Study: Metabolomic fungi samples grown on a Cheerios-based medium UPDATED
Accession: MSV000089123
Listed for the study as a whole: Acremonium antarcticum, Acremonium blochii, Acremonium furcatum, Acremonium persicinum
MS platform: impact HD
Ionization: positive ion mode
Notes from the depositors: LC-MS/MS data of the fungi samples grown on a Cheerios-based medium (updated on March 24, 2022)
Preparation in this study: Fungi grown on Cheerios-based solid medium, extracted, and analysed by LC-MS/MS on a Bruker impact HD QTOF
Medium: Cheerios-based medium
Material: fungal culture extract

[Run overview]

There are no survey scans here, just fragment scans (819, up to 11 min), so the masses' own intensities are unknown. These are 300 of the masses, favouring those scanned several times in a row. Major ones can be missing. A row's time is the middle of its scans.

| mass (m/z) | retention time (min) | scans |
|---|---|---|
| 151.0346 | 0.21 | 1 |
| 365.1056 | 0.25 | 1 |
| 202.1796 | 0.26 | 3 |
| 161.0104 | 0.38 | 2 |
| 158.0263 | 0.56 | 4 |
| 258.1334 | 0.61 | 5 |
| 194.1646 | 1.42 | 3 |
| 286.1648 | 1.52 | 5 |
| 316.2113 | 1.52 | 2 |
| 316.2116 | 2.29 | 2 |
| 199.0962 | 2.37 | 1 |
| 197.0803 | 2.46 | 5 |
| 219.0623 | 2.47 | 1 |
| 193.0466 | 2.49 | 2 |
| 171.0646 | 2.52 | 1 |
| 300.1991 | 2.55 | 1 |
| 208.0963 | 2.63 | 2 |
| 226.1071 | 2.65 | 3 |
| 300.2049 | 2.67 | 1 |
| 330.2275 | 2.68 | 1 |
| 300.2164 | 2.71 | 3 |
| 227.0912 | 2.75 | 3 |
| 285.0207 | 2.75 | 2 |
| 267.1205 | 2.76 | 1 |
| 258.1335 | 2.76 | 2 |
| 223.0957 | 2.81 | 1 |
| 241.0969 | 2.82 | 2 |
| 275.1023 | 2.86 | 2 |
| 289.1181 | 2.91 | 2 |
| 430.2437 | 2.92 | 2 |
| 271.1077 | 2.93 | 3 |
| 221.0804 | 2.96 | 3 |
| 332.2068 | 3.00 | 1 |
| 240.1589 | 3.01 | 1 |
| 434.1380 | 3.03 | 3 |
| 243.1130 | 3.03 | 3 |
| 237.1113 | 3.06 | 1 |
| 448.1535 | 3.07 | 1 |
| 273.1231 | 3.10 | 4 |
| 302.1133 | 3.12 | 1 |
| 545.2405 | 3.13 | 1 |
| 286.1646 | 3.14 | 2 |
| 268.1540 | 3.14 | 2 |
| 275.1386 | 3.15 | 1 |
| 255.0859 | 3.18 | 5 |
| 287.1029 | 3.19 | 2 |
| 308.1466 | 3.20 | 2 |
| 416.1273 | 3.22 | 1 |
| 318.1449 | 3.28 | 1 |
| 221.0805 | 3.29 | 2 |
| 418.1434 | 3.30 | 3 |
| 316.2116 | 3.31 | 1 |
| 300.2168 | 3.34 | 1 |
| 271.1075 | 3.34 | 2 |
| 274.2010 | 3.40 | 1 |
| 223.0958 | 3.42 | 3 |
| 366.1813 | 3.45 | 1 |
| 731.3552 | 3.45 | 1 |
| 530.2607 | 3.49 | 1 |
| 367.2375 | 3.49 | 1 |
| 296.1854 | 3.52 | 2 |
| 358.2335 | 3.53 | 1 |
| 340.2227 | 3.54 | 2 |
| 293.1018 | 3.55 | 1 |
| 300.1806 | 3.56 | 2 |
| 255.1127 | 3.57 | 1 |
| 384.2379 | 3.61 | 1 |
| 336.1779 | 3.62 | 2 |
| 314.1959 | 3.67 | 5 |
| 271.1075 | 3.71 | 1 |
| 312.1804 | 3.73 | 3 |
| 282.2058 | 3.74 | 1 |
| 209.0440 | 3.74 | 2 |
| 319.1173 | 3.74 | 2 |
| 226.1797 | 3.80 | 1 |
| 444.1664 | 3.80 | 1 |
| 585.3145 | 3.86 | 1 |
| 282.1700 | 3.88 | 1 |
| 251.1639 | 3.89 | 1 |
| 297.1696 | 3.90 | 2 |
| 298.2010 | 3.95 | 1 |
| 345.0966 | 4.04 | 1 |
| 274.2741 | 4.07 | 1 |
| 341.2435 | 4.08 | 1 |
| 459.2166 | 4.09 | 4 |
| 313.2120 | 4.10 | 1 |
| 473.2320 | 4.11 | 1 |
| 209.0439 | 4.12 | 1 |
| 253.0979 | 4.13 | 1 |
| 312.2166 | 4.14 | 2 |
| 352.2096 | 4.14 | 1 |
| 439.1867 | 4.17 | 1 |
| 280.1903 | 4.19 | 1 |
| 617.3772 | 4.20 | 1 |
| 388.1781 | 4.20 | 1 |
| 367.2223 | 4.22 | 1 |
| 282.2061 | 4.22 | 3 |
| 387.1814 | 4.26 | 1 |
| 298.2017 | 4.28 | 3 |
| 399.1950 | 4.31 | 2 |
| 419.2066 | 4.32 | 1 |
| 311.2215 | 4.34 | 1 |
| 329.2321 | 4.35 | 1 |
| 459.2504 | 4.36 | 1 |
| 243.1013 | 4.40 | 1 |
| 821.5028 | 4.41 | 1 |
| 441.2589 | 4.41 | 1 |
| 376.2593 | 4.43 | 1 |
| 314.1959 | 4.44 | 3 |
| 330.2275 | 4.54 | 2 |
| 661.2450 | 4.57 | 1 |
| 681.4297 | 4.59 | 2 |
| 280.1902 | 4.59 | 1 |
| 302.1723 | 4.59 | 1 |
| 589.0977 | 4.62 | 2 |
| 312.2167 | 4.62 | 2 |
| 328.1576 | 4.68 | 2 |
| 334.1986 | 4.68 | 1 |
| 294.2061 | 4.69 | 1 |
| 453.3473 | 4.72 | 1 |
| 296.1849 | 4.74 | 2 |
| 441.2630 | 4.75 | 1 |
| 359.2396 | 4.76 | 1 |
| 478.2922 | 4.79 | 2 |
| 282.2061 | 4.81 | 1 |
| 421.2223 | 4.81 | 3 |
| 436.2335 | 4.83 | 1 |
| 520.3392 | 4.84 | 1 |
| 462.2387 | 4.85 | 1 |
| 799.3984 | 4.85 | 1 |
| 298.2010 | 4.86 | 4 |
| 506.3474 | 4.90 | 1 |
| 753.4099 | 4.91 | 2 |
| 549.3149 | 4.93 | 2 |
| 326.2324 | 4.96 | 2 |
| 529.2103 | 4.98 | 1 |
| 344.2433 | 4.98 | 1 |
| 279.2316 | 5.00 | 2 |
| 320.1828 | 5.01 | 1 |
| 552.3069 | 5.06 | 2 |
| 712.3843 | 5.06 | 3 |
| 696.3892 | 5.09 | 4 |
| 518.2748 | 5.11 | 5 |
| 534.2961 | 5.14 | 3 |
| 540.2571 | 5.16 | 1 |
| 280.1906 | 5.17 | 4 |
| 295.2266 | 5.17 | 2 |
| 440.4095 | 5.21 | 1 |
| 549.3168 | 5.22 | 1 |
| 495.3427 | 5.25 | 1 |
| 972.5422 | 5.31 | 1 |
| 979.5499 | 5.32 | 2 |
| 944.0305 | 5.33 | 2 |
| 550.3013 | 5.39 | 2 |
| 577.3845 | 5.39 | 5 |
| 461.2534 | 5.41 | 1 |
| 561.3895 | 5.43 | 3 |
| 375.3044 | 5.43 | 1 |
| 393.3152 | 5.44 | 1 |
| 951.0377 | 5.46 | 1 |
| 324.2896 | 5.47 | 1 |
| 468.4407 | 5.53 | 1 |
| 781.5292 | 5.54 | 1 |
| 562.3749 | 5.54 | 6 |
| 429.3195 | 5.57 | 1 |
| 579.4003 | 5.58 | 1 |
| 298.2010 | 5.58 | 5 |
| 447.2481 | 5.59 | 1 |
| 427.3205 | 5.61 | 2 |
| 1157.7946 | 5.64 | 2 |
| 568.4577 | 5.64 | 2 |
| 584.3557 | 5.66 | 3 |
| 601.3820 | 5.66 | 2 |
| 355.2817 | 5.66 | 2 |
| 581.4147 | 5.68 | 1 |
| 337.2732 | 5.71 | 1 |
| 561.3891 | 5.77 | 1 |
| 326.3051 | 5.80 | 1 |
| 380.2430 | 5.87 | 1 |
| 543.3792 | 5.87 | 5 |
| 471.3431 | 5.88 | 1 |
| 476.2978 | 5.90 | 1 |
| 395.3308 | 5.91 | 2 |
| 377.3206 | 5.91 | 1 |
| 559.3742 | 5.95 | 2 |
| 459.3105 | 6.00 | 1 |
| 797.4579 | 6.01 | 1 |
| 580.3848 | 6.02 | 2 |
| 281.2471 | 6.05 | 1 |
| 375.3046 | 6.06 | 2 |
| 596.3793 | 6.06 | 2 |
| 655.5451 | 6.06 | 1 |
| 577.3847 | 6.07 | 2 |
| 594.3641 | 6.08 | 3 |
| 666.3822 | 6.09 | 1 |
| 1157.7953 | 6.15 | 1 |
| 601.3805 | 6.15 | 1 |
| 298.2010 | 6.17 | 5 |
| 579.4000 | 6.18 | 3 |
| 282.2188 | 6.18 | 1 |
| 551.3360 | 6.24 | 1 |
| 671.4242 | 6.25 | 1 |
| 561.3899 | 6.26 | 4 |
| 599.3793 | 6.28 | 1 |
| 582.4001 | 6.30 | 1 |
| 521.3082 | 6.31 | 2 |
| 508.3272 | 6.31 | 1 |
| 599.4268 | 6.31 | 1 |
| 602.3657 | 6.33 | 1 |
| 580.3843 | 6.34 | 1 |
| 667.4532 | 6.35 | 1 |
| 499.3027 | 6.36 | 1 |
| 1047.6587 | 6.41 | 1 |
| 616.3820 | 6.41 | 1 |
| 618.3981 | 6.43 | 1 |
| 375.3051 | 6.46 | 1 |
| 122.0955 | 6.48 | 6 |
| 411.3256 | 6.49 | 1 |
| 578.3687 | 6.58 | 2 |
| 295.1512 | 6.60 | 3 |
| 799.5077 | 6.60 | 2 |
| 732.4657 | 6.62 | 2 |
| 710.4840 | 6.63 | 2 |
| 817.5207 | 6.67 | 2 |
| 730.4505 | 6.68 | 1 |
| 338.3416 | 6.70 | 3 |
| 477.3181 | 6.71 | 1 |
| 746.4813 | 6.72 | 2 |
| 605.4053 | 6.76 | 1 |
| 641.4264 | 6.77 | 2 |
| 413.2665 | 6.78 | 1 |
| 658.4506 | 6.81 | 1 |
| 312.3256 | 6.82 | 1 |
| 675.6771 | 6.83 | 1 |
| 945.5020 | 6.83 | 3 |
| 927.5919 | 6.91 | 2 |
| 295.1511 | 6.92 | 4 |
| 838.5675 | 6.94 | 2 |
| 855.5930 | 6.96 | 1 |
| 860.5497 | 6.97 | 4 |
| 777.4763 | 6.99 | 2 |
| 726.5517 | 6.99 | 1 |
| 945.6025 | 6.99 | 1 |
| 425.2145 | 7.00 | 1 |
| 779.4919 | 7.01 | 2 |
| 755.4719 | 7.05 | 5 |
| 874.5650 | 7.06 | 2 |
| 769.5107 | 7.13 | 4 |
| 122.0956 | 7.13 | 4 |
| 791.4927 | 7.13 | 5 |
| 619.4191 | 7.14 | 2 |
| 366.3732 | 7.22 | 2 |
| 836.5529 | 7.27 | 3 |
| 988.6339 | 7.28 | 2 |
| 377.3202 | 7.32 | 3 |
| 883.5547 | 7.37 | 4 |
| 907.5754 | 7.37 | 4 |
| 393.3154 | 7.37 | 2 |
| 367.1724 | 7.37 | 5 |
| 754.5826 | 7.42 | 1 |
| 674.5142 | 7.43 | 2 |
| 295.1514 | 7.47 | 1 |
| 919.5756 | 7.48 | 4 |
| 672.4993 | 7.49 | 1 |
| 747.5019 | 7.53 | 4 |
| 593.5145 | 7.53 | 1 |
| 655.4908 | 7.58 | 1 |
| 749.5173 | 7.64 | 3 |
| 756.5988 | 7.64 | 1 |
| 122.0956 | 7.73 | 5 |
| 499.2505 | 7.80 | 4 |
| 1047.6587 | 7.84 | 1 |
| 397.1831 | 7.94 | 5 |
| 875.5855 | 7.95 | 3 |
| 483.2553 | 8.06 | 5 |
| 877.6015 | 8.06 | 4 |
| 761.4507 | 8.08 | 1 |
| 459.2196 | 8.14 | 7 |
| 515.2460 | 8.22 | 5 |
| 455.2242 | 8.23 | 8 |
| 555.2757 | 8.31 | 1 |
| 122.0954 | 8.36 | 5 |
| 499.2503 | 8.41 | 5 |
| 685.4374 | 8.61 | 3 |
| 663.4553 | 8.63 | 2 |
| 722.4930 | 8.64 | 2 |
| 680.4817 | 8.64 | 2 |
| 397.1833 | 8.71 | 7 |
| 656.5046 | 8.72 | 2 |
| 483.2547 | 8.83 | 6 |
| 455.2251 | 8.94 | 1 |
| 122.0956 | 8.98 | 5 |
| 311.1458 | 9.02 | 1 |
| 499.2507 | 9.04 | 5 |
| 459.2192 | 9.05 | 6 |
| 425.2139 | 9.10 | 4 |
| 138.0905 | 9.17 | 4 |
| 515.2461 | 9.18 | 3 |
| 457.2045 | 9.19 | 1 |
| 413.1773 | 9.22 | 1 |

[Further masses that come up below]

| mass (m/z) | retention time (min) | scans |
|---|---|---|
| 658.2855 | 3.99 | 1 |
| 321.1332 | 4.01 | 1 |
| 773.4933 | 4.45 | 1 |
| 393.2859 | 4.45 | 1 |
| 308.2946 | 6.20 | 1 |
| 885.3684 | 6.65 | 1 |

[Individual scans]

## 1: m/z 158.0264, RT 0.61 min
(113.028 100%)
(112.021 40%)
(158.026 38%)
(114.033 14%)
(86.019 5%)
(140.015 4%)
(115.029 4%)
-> [M+H]+ of C6H7NO2S, probably Cc1ncsc1CC(=O)O. Estimated probability 0.74.
Peaks:
- 158.026 precursor
- 140.015 C6H6NOS+ loss of H2O
- 112.021 C5H6NS+ loss of CH2O2
Structure candidates for C6H7NO2S [M+H]+, most likely first:
- Cc1ncsc1CC(=O)O: 74%
- not listed: 26%

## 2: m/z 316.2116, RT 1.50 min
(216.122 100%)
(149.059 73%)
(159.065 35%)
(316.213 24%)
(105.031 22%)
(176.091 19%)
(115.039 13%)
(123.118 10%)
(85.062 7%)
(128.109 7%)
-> Tentatively COC(=O)CCC(=O)OCCN1C(C)(C)CC(O)CC1(C)C or a related isomer (C16H29NO5, [M+H]+). Estimated probability 0.52.
Peaks:
- 316.213 precursor
- 216.122 C10H18NO4+
- 176.091 C7H14NO4+
- 159.065 C7H11O4+
- 149.059 C9H9O2+
- 115.039 C5H7O3+
Structure candidates for C16H29NO5 [M+H]+, most likely first:
- COC(=O)CCC(=O)OCCN1C(C)(C)CC(O)CC1(C)C: 41%
- C=C(CC(=O)OC)OOCCN1C(C)(C)CC(O)CC1(C)C: 7%
- COC(=O)CCC(=O)OCCN1C(C)(C)CCC(O)C1(C)C: 5%
- not listed: 47%

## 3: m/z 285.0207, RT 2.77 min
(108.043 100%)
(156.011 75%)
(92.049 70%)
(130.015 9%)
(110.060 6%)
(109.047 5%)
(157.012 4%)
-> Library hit: Sulfachloropyridazine; C10H9ClN4O2S; [M+H]+; Nc1ccc(S(=O)(=O)Nc2ccc(Cl)nn2)cc1. (Benzenoids > Benzene and substituted derivatives).
Peaks:
- 156.011 C6H6NO2S+ from *S(=O)(=O)c1ccc(N)cc1
- 130.015 C4H5ClN3+ from *Nc1ccc(Cl)nn1
- 110.060 C6H8NO+
- 108.043 C6H6NO+
- 92.049 C6H6N+ from *c1ccc(N)cc1

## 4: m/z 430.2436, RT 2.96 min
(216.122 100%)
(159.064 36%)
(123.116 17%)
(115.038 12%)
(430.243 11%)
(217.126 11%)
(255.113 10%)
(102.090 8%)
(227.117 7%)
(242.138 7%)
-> [M+H]+ of C21H35NO8, probably COC(=O)CCC(=O)OCCN1C(C)(C)CC(OC(=O)CCC(=O)OC)CC1(C)C. Estimated probability 0.78. Class: Carboxylic acids and derivatives.
Peaks:
- 430.243 precursor
- 242.138 C12H20NO4+
- 216.122 C10H18NO4+
- 159.064 C7H11O4+ from *CCOC(=O)CCC(=O)OC
- 123.116 C9H15+
- 115.038 C5H7O3+ from *C(=O)CCC(=O)OC
- 102.090 C5H12NO+
Structure candidates for C21H35NO8 [M+H]+, most likely first:
- COC(=O)CCC(=O)OCCN1C(C)(C)CC(OC(=O)CCC(=O)OC)CC1(C)C: 78%
- not listed: 22%

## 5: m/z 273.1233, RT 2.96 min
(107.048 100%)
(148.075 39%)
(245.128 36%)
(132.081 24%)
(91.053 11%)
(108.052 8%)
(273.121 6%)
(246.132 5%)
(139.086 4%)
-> [M+H]+ of 3-[(4-hydroxyphenyl)methylidene]-2-methyl-6,7,8,8a-tetrahydropyrrolo[1,2-a]pyrazine-1,4-dione (C15H16N2O3); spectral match. CN1C(=O)C2CCCN2C(=O)C1=Cc1ccc(O)cc1. Compound class: Organic acids and derivatives > Carboxylic acids and derivatives.
Peaks:
- 273.121 precursor
- 245.128 C14H17N2O2+ loss of CO
- 148.075 C9H10NO+
- 139.086 C7H11N2O+
- 107.048 C7H7O+

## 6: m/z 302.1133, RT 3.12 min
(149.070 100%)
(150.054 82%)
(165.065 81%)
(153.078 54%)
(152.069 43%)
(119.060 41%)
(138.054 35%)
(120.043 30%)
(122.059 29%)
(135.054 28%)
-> Tentatively Cc1ncc(CO)c(C=NNc2ccc(C(=O)O)cc2)c1O or a related isomer (C15H15N3O4, [M+H]+). Estimated probability 0.51. Class: Pyridines and derivatives.
Peaks:
- 165.065 C8H9N2O2+
- 153.078 C8H11NO2+•
- 152.069 C8H10NO2+
- 150.054 C8H8NO2+
- 149.070 C8H9N2O+
- 138.054 C7H8NO2+
- 135.054 C7H7N2O+
- 122.059 C7H8NO+
- 120.043 C7H6NO+
- 119.060 C7H7N2+
Structure candidates for C15H15N3O4 [M+H]+, most likely first:
- Cc1ncc(CO)c(C=NNc2ccc(C(=O)O)cc2)c1O: 33%
- Cc1ncc(CO)c(C=NN=Cc2ccc(O)c(O)c2)c1O: 10%
- Cc1ncc(CO)c(C=NNC(=O)c2ccc(O)cc2)c1O: 8%
- not listed: 49%

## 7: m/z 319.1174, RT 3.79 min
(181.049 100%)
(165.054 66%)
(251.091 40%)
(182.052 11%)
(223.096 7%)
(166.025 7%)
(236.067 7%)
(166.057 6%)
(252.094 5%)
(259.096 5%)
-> Putatively Dechlorogriseofulvin (C17H18O6, [M+H]+): COC1=CC(=O)CC(C)C12Oc1cc(OC)cc(OC)c1C2=O. Belongs to Organoheterocyclic compounds / Benzofurans.
Peaks:
- 259.096 C15H15O4+ loss of C2H4O2
- 251.091 C13H15O5+ loss of C4H4O
- 223.096 C12H15O4+ loss of C5H4O2
- 181.049 C9H9O4+
- 165.054 C9H9O3+

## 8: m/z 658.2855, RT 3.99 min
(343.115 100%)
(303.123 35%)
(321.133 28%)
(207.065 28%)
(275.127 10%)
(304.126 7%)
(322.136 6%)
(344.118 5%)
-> Likely mycophenolic acid, COc1c(C)c2c(c(O)c1CC=C(C)CCC(=O)O)C(=O)OC2 or a close isomer (C17H20O6, [2M+NH4]+). Another ion of the same compound would help confirm this. Estimated probability 0.81.
Peaks:
- 343.115 C19H19O6+
- 321.133 C20H19NO3+•
- 303.123 C20H17NO2+•
- 275.127 C16H19O4+
- 207.065 C11H11O4+

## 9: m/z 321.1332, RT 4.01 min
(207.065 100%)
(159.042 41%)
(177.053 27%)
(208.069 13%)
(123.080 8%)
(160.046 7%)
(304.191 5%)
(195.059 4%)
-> Elutes with scan 8, and the two masses fit one molecule, C17H20O6, as [2M+NH4]+ there and [M+H]+ here. [M+H]+ of C17H20O6, probably mycophenolic acid, COc1c(C)c2c(c(O)c1CC=C(C)CCC(=O)O)C(=O)OC2. Estimated probability 0.80. Class: Isocoumarans.
Peaks:
- 207.065 C11H11O4+ from *Cc1c(O)c2c(c(C)c1OC)COC2=O
- 177.053 C10H9O3+
- 159.042 C10H7O2+
Structure candidates for C17H20O6 [M+H]+, most likely first:
- mycophenolic acid, COc1c(C)c2c(c(O)c1CC=C(C)CCC(=O)O)C(=O)OC2: 80%
- not listed: 20%

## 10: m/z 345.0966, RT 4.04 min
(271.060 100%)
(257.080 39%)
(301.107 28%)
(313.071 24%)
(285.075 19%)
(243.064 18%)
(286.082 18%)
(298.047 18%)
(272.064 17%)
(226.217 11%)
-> [M+H]+, C18H16O7, COC(=O)C1=CC(=O)C=C(OC)C12Oc1cc(C)cc(OC)c1C2=O, Trypacidin [level 2]. Compound class: Benzofurans.
Peaks:
- 298.047 C16H10O6+•
- 286.082 C16H14O5+•
- 285.075 C16H13O5+ from *C1=CC(=O)C=C(OC)C12Oc1cc(C)cc(OC)c1C2=O
- 271.060 C15H11O5+ loss of C3H6O2
- 257.080 C15H13O4+ loss of C3H4O3
- 243.064 C14H11O4+

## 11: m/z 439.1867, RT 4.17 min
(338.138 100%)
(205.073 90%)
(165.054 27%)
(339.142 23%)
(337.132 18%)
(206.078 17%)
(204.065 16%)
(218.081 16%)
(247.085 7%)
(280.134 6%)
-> Level 2: Brasiliamide A | C24H26N2O6 | [M+H]+ | COc1cc(CC(=CNC(C)=O)N(CC(=O)Cc2ccccc2)C(C)=O)cc2c1OCO2. Compound class: Organoheterocyclic compounds > Benzodioxoles.
Peaks:
- 338.138 C20H20NO4+
- 337.132 C23H17N2O+
- 247.085 C16H11N2O+
- 205.073 C11H11NO3+•
- 204.065 C11H10NO3+
- 165.054 C9H9O3+ from *Cc1cc(OC)c2c(c1)OCO2

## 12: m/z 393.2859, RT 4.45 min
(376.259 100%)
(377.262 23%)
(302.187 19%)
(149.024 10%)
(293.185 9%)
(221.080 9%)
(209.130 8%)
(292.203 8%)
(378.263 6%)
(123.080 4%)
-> [M+NH4]+ of C21H33N3O3; best candidate, uncertain: CC(C)(C)C(=O)Nc1cc(NC(=O)C(C)(C)C)cc(NC(=O)C(C)(C)C)c1. Estimated probability 0.63. Class: Benzene and substituted derivatives.
Peaks:
- 376.259 C21H34N3O3+ loss of NH3
- 302.187 C19H26O3+•
- 293.185 C16H25N2O3+
- 149.024 C8H5O3+
Structure candidates for C21H33N3O3 [M+NH4]+, most likely first:
- CC(C)(C)C(=O)Nc1cc(NC(=O)C(C)(C)C)cc(NC(=O)C(C)(C)C)c1: 63%
- N-[3,5-bis(2-methylbutanoylamino)phenyl]-2-methylbutanamide, CCC(C)C(=O)Nc1cc(NC(=O)C(C)CC)cc(NC(=O)C(C)CC)c1: 5%
- not listed: 32%

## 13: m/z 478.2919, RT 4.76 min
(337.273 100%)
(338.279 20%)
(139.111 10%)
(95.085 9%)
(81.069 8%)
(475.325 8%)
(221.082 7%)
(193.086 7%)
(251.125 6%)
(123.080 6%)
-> LPE 18:2, C23H44NO7P, [M+H]+; lysophosphatidylethanolamine by its class-specific fragments.
Peaks:
- 337.273 C21H37O3+
- 193.086 C11H13O3+
- 139.111 C9H15O+
- 95.085 C7H11+
- 81.069 C6H9+

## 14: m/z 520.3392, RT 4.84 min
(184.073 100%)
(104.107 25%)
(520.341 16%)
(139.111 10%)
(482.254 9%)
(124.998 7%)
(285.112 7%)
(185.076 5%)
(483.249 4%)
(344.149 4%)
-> Fragments are those of a lysophosphatidylcholine. Mass fits LPC 18:2, C26H50NO7P, as [M+H]+.
Peaks:
- 520.341 precursor
- 184.073 C5H15NO4P+
- 139.111 C9H15O+
- 124.998 C2H6O4P+
- 104.107 C5H14NO+

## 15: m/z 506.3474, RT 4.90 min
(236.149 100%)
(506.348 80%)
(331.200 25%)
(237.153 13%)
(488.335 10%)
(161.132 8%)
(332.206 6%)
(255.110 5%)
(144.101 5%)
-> lyso-DGTS or lyso-DGTA betaine lipid; LDGTS 19:5; C29H47NO6; [M+H]+.
Peaks:
- 506.348 precursor
- 488.335 C29H46NO5+ loss of H2O
- 332.206 C16H30NO6+
- 236.149 C10H22NO5+
- 161.132 C12H17+
- 144.101 C7H14NO2+

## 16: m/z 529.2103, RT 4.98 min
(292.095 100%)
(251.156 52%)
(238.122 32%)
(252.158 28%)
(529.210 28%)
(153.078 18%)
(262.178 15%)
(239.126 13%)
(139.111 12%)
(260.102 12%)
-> [M+Na]+ of C32H30N2O4, probably Asperphenamate, O=C(NC(COC(=O)C(Cc1ccccc1)NC(=O)c1ccccc1)Cc1ccccc1)c1ccccc1. Estimated probability 0.83. Class: Carboxylic acids and derivatives.
Peaks:
- 529.210 precursor
- 292.095 C18H14NO3+
- 260.102 C16H15NNaO+
- 252.158 C14H22NO3+
- 238.122 C16H16NO+ from *CC(Cc1ccccc1)NC(=O)c1ccccc1
- 153.078 C8H11NO2+•
- 139.111 C9H15O+
Structure candidates for C32H30N2O4 [M+Na]+, most likely first:
- Asperphenamate, O=C(NC(COC(=O)C(Cc1ccccc1)NC(=O)c1ccccc1)Cc1ccccc1)c1ccccc1: 83%
- not listed: 17%

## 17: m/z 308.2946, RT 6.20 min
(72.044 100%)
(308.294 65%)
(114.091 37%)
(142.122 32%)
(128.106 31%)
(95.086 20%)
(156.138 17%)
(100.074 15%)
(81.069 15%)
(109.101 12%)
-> Tentatively the lipid FA 18:2 amide of dimethylamine (C20H37NO, [M+H]+). Estimated probability 0.59.
Peaks:
- 308.294 precursor
- 156.138 C9H18NO+
- 142.122 C8H16NO+
- 128.106 C7H14NO+
- 114.091 C6H12NO+
- 109.101 C8H13+
- 100.074 C5H10NO+
- 95.086 C7H11+
- 81.069 C6H9+
- 72.044 C3H6NO+

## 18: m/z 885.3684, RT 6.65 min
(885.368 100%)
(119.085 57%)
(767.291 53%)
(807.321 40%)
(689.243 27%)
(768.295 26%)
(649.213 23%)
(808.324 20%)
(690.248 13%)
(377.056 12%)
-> [M+H]+ of C53H58O8P2; best candidate, uncertain: CC(C)(c1ccccc1)c1ccc(OP2(=O)OCC3(CO2)COP(=O)(Oc2ccc(C(C)(C)c4ccccc4)cc2C(C)(C)c2ccccc2)OC3)c(C(C)(C)c2ccccc2)c1. Estimated probability 0.55.
Peaks:
- 885.368 precursor
- 807.321 C47H53O8P2+ loss of C6H6
- 767.291 C51H44O5P+
- 689.243 C45H38O5P+
- 649.213 C42H34O5P+
- 119.085 C9H11+
Structure candidates for C53H58O8P2 [M+H]+, most likely first:
- CC(C)(c1ccccc1)c1ccc(OP2(=O)OCC3(CO2)COP(=O)(Oc2ccc(C(C)(C)c4ccccc4)cc2C(C)(C)c2ccccc2)OC3)c(C(C)(C)c2ccccc2)c1: 55%
- not listed: 45%

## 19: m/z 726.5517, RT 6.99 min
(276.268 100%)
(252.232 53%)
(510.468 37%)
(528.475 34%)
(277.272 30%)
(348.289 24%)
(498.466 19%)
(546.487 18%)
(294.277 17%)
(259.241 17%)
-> Likely the lipid HexCer 35:3;O3 (C41H75NO9, [M+H]+). Estimated probability 0.89.
Peaks:
- 546.487 C35H64NO3+
- 528.475 C35H62NO2+
- 498.466 C34H60NO+
- 348.289 C22H38NO2+
- 294.277 C19H36NO+
- 276.268 C19H34N+
- 259.241 C19H31+
- 252.232 C16H30NO+

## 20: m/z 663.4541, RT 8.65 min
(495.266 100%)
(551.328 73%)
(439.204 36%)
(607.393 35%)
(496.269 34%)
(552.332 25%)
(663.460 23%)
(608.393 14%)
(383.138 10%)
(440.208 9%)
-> Tris(2,4-di-tert-butylphenyl)phosphate, C42H63O4P, [M+H]+, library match (level 2). SMILES CC(C)(C)c1ccc(OP(=O)(Oc2ccc(C(C)(C)C)cc2C(C)(C)C)Oc2ccc(C(C)(C)C)cc2C(C)(C)C)c(C(C)(C)C)c1. (Organic acids and derivatives > Organic phosphoric acids and derivatives).
Peaks:
- 551.328 C34H48O4P+
- 495.266 C30H40O4P+
- 383.138 C22H24O4P+

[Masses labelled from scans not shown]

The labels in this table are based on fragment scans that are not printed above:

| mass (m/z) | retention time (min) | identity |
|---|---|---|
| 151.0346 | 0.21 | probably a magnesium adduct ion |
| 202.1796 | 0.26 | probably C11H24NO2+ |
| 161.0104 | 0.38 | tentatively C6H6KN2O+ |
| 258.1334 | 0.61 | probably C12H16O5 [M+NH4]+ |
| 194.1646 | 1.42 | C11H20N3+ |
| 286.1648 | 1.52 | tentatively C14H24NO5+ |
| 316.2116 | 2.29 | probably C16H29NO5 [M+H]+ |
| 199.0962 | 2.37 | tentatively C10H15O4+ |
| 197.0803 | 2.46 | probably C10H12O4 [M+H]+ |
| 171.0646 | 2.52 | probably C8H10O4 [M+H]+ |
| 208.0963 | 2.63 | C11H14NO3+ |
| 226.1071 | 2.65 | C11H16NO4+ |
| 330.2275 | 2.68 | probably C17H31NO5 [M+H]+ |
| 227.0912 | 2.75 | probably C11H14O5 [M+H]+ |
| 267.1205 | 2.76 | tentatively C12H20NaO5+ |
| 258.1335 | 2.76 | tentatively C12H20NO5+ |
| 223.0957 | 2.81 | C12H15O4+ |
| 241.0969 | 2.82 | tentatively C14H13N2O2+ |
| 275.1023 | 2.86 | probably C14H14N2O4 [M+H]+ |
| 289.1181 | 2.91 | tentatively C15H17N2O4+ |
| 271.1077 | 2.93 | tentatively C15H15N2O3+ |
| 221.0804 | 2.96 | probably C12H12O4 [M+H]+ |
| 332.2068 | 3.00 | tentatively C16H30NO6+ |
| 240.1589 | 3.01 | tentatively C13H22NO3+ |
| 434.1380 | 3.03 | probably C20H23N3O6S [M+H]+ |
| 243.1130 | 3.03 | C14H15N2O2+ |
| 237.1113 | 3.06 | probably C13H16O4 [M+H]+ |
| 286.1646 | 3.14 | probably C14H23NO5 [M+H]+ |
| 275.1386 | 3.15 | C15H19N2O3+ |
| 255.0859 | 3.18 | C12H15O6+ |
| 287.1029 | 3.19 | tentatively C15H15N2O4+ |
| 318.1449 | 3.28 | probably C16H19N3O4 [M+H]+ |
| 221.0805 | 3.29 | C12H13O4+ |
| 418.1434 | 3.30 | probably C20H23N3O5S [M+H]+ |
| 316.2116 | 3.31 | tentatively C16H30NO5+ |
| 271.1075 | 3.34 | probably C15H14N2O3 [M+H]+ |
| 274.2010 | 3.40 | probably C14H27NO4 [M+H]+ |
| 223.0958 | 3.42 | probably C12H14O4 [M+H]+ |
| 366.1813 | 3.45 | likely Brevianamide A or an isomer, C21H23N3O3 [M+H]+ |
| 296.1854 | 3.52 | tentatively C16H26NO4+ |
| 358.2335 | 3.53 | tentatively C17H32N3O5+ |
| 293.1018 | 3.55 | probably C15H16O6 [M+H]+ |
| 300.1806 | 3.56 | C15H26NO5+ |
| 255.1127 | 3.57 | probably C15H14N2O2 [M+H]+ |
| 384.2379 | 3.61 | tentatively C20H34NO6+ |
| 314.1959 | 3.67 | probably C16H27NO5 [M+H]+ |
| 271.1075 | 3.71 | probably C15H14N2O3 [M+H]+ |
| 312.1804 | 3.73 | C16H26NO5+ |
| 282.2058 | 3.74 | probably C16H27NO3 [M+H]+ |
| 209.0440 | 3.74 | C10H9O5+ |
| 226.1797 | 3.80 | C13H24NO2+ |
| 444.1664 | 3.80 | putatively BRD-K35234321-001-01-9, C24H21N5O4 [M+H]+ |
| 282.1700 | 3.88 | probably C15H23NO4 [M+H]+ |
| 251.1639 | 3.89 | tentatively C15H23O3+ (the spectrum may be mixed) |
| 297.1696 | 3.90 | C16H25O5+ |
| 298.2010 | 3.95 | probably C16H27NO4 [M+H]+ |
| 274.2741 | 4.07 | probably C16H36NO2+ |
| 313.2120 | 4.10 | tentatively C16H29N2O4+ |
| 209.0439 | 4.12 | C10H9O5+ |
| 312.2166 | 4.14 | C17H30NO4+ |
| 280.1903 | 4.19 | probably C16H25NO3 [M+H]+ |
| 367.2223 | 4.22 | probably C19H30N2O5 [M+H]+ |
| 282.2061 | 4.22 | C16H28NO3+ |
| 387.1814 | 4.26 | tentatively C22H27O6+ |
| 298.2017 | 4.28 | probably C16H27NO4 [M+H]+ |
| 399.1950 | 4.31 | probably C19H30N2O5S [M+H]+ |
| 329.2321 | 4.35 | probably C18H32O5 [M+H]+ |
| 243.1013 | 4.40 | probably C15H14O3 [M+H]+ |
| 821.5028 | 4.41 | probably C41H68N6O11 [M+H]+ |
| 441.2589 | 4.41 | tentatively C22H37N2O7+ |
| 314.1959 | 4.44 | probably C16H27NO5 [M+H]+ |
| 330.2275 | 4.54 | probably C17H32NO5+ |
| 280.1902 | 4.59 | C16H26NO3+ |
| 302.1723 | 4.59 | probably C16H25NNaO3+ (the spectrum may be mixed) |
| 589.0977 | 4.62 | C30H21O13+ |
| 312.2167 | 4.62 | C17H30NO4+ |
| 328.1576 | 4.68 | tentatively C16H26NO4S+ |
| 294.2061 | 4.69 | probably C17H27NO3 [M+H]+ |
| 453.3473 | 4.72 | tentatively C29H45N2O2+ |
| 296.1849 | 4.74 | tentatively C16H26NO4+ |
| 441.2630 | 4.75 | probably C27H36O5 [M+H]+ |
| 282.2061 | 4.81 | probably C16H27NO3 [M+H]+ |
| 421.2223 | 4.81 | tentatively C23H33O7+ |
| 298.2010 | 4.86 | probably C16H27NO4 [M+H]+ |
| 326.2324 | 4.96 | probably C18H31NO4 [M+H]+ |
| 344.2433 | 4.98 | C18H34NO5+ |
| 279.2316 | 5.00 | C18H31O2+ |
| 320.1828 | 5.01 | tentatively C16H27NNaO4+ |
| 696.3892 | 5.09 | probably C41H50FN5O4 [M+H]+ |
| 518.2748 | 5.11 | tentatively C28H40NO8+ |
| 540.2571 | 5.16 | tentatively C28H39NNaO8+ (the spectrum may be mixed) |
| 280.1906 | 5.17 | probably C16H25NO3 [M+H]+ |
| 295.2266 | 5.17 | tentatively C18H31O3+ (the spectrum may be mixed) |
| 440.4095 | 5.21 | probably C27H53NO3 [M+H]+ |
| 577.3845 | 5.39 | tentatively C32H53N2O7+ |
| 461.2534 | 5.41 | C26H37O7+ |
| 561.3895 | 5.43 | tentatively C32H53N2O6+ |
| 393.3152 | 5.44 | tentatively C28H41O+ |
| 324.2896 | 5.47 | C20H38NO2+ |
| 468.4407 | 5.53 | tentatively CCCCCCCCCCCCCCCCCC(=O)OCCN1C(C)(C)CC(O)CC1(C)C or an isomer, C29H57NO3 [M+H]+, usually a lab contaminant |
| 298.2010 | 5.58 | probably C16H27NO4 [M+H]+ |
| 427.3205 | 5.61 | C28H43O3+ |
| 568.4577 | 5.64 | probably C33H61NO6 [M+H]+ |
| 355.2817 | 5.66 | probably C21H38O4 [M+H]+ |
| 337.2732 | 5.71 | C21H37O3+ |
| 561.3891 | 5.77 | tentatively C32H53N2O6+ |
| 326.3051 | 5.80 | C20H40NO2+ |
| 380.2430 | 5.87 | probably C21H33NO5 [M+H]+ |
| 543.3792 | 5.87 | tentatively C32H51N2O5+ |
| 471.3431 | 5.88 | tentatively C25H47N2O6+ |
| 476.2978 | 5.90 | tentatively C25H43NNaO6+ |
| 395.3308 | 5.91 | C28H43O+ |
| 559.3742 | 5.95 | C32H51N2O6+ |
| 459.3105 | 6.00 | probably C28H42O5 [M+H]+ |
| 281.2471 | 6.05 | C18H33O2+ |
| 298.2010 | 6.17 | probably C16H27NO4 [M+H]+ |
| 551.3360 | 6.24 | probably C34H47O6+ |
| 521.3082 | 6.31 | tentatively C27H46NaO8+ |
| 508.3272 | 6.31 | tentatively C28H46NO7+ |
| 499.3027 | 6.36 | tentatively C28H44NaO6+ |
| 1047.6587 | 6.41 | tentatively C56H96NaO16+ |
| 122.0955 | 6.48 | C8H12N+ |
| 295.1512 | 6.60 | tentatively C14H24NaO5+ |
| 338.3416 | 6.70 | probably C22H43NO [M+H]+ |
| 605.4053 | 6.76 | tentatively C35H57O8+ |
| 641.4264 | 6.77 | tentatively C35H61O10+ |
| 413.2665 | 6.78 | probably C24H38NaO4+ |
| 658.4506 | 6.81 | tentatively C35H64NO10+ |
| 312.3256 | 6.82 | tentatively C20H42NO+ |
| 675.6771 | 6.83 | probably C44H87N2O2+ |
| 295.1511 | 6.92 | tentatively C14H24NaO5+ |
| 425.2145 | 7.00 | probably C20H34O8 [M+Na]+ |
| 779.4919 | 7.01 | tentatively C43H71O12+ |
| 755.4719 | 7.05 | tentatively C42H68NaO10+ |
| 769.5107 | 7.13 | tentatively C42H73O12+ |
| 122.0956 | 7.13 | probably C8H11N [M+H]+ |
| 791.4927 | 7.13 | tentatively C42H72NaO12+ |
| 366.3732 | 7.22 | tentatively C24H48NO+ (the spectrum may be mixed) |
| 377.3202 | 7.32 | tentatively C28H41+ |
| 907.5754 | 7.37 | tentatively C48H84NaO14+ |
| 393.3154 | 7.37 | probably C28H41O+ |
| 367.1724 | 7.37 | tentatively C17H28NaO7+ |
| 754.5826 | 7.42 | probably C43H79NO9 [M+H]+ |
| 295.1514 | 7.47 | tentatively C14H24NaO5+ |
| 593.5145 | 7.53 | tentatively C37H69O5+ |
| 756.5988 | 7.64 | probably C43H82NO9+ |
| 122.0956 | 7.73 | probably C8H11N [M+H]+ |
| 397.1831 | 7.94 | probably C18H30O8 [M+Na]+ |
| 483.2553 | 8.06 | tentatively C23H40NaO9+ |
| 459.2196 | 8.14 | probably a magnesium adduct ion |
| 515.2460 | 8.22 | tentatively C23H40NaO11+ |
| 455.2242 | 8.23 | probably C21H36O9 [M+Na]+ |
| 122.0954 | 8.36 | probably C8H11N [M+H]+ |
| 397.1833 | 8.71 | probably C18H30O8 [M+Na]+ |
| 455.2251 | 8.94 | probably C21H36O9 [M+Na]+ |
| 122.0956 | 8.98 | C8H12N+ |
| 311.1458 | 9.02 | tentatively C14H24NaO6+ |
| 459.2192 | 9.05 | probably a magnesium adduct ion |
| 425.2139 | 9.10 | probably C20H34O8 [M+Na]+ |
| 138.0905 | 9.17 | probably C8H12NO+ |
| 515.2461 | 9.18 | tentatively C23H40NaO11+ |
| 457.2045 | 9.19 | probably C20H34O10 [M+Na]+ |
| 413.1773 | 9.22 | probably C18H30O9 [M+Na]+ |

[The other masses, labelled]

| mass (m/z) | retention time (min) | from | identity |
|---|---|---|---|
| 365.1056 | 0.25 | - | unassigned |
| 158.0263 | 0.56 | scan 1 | likely Cc1ncsc1CC(=O)O, C6H7NO2S [M+H]+ |
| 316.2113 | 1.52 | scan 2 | tentatively COC(=O)CCC(=O)OCCN1C(C)(C)CC(O)CC1(C)C or an isomer, C16H29NO5 [M+H]+, usually a lab contaminant |
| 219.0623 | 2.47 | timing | probably [M+Na]+ of the molecule that gives 197.0803 (C10H12O4) |
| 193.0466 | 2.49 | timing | probably [M+Na]+ of the molecule that gives 171.0646 (C8H10O4) |
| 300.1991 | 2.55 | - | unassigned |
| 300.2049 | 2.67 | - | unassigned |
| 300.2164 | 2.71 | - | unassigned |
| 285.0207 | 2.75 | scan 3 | putatively Sulfachloropyridazine, C10H9ClN4O2S [M+H]+, often an added standard |
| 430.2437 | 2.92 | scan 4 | likely COC(=O)CCC(=O)OCCN1C(C)(C)CC(OC(=O)CCC(=O)OC)CC1(C)C, C21H35NO8 [M+H]+, usually a lab contaminant |
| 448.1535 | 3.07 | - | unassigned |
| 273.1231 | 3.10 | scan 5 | putatively 3-[(4-hydroxyphenyl)methylidene]-2-methyl-6,7,8,8a-tetrahydropyrrolo[1,2-a]pyrazine-1,4-dione, C15H16N2O3 [M+H]+ |
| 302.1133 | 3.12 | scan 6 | tentatively Cc1ncc(CO)c(C=NNc2ccc(C(=O)O)cc2)c1O or an isomer, C15H15N3O4 [M+H]+ |
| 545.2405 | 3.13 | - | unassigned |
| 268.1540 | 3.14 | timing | probably [M+H-H2O]+ of the molecule that gives 286.1646 (C14H23NO5) |
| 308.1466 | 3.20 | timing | probably [M+Na]+ of the molecule that gives 286.1646 (C14H23NO5) |
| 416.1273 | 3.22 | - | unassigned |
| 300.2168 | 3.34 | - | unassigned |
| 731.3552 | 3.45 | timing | probably [2M+H]+ of the molecule that gives 366.1813 (likely Brevianamide A or an isomer) |
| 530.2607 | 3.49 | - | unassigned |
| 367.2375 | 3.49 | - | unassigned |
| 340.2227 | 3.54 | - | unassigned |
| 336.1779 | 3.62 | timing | probably [M+Na]+ of the molecule that gives 314.1959 (C16H27NO5) |
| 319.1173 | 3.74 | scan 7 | putatively Dechlorogriseofulvin, C17H18O6 [M+H]+ |
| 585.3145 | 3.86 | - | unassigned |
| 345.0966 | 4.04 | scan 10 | putatively Trypacidin, C18H16O7 [M+H]+ |
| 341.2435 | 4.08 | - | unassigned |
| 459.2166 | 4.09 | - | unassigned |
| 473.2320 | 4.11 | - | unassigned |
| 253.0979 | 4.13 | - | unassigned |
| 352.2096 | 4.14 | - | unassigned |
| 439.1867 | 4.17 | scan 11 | putatively Brasiliamide A, C24H26N2O6 [M+H]+ |
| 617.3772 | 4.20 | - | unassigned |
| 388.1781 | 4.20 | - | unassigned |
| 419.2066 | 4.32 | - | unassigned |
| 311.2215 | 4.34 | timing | probably [M+H-H2O]+ of the molecule that gives 329.2321 (C18H32O5) |
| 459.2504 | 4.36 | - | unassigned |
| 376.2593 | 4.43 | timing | probably [M+H]+ of the molecule that gives 393.2859 (C21H33N3O3), usually a lab contaminant |
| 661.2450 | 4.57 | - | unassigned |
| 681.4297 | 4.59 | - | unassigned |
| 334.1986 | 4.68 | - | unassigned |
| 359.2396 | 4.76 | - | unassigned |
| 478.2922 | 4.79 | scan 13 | LPE 18:2, C23H44NO7P [M+H]+ |
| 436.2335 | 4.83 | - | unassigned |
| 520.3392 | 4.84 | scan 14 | LPC 18:2, C26H50NO7P [M+H]+ |
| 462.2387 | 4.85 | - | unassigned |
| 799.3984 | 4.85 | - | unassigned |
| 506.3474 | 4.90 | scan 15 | LDGTS 19:5, C29H47NO6 [M+H]+ |
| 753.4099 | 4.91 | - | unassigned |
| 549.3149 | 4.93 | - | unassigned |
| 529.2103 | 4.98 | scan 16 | likely Asperphenamate, C32H30N2O4 [M+Na]+ |
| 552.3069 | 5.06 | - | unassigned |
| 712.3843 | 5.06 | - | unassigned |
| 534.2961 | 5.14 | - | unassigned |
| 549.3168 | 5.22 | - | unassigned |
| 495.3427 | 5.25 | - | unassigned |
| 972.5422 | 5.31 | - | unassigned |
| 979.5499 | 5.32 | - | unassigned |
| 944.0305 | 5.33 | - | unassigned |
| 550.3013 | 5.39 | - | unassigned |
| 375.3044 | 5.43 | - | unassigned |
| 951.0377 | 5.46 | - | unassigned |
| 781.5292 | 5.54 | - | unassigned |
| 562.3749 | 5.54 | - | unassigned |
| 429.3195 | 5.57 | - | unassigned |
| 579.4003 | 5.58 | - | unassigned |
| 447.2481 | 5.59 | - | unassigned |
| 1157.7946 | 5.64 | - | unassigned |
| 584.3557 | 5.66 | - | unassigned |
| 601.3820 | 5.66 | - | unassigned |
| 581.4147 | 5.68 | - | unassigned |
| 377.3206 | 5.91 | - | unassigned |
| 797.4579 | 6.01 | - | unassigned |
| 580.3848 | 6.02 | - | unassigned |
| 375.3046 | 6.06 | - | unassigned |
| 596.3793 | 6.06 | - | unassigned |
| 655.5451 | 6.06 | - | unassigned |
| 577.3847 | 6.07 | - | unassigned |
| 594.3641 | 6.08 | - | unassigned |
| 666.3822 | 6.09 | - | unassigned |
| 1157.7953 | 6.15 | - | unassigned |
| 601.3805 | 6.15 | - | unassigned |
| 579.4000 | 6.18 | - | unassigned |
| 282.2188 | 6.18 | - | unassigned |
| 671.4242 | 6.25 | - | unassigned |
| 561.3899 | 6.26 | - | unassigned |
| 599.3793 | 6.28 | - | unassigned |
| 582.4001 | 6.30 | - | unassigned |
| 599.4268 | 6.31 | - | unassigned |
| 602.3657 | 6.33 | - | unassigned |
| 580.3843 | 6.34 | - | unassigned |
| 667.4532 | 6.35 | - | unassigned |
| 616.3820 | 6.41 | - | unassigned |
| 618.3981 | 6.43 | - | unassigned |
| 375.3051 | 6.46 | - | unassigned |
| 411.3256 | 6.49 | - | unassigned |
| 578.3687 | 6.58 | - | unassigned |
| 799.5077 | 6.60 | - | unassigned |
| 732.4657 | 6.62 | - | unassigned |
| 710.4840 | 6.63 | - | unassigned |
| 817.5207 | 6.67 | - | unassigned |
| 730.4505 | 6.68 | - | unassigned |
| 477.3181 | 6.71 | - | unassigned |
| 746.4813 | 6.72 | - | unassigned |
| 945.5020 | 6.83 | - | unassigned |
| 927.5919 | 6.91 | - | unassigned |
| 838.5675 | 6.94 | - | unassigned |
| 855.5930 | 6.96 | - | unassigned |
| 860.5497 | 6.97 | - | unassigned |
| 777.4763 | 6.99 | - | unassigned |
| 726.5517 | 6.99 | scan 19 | likely HexCer 35:3;O3, C41H75NO9 [M+H]+ |
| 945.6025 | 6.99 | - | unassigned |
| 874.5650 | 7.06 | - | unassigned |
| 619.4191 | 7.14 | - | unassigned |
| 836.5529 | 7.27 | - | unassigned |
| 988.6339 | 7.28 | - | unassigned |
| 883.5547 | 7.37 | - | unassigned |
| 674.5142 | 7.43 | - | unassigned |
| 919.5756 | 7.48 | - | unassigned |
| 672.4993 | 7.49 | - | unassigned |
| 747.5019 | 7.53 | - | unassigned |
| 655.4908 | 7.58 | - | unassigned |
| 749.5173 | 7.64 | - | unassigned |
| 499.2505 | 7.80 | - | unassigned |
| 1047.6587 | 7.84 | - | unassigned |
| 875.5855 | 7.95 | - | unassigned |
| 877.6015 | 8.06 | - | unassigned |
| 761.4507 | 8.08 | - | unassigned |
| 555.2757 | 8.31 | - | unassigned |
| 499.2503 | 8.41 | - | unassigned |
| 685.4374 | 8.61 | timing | probably [M+Na]+ of the molecule that gives 663.4553 (putatively Tris(2,4-di-tert-butylphenyl)phosphate), usually a lab contaminant |
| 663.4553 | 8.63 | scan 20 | putatively Tris(2,4-di-tert-butylphenyl)phosphate, C42H63O4P [M+H]+, usually a lab contaminant |
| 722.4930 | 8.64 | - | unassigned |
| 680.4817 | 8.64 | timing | probably [M+NH4]+ of the molecule that gives 663.4553 (putatively Tris(2,4-di-tert-butylphenyl)phosphate), usually a lab contaminant |
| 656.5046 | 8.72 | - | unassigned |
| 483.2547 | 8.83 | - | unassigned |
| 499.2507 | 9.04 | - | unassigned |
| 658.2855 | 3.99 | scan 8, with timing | probably [2M+NH4]+ of the molecule that gives 321.1332 (likely mycophenolic acid) |
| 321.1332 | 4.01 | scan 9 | likely mycophenolic acid, C17H20O6 [M+H]+ |
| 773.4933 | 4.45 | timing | probably [2M+Na]+ of the molecule that gives 393.2859 (C21H33N3O3), usually a lab contaminant |
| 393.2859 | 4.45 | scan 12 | tentatively CC(C)(C)C(=O)Nc1cc(NC(=O)C(C)(C)C)cc(NC(=O)C(C)(C)C)c1, C21H33N3O3 [M+NH4]+, usually a lab contaminant |
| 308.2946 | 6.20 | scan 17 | tentatively FA 18:2 amide of dimethylamine, C20H37NO [M+H]+ |
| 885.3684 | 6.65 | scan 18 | tentatively CC(C)(c1ccccc1)c1ccc(OP2(=O)OCC3(CO2)COP(=O)(Oc2ccc(C(C)(C)c4ccccc4)cc2C(C)(C)c2ccccc2)OC3)c(C(C)(C)c2ccccc2)c1, C53H58O8P2 [M+H]+, usually a lab contaminant |

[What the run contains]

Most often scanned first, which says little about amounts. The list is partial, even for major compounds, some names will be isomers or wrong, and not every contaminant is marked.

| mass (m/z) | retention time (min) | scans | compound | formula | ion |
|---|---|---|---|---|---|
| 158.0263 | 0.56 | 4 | likely Cc1ncsc1CC(=O)O | C6H7NO2S | [M+H]+ |
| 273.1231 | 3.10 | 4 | putatively 3-[(4-hydroxyphenyl)methylidene]-2-methyl-6,7,8,8a-tetrahydropyrrolo[1,2-a]pyrazine-1,4-dione | C15H16N2O3 | [M+H]+ |
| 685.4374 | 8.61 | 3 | putatively Tris(2,4-di-tert-butylphenyl)phosphate, usually a lab contaminant | C42H63O4P | probably [M+Na]+ |
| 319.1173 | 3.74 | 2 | putatively Dechlorogriseofulvin | C17H18O6 | [M+H]+ |
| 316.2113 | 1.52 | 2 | tentatively COC(=O)CCC(=O)OCCN1C(C)(C)CC(O)CC1(C)C or an isomer, usually a lab contaminant | C16H29NO5 | [M+H]+ |
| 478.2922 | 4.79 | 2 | LPE 18:2 | C23H44NO7P | [M+H]+ |
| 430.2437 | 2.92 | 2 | likely COC(=O)CCC(=O)OCCN1C(C)(C)CC(OC(=O)CCC(=O)OC)CC1(C)C, usually a lab contaminant | C21H35NO8 | [M+H]+ |
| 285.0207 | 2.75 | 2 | putatively Sulfachloropyridazine, often an added standard | C10H9ClN4O2S | [M+H]+ |
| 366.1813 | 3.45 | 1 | likely Brevianamide A or an isomer | C21H23N3O3 | [M+H]+ |
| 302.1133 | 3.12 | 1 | tentatively Cc1ncc(CO)c(C=NNc2ccc(C(=O)O)cc2)c1O or an isomer | C15H15N3O4 | [M+H]+ |
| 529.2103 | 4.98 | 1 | likely Asperphenamate | C32H30N2O4 | [M+Na]+ |
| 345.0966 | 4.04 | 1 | putatively Trypacidin | C18H16O7 | [M+H]+ |
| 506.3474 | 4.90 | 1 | LDGTS 19:5 | C29H47NO6 | [M+H]+ |
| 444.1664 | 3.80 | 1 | putatively BRD-K35234321-001-01-9 | C24H21N5O4 | [M+H]+ |
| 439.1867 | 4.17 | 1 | putatively Brasiliamide A | C24H26N2O6 | [M+H]+ |
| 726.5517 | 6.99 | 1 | likely HexCer 35:3;O3 | C41H75NO9 | [M+H]+ |
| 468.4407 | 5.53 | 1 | tentatively CCCCCCCCCCCCCCCCCC(=O)OCCN1C(C)(C)CC(O)CC1(C)C or an isomer, usually a lab contaminant | C29H57NO3 | [M+H]+ |
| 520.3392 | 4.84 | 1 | LPC 18:2 | C26H50NO7P | [M+H]+ |
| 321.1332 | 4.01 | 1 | likely mycophenolic acid | C17H20O6 | [M+H]+ |
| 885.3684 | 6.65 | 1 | tentatively CC(C)(c1ccccc1)c1ccc(OP2(=O)OCC3(CO2)COP(=O)(Oc2ccc(C(C)(C)c4ccccc4)cc2C(C)(C)c2ccccc2)OC3)c(C(C)(C)c2ccccc2)c1, usually a lab contaminant | C53H58O8P2 | [M+H]+ |
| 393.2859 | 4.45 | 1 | tentatively CC(C)(C)C(=O)Nc1cc(NC(=O)C(C)(C)C)cc(NC(=O)C(C)(C)C)c1, usually a lab contaminant | C21H33N3O3 | [M+NH4]+ |
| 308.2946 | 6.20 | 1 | tentatively FA 18:2 amide of dimethylamine | C20H37NO | [M+H]+ |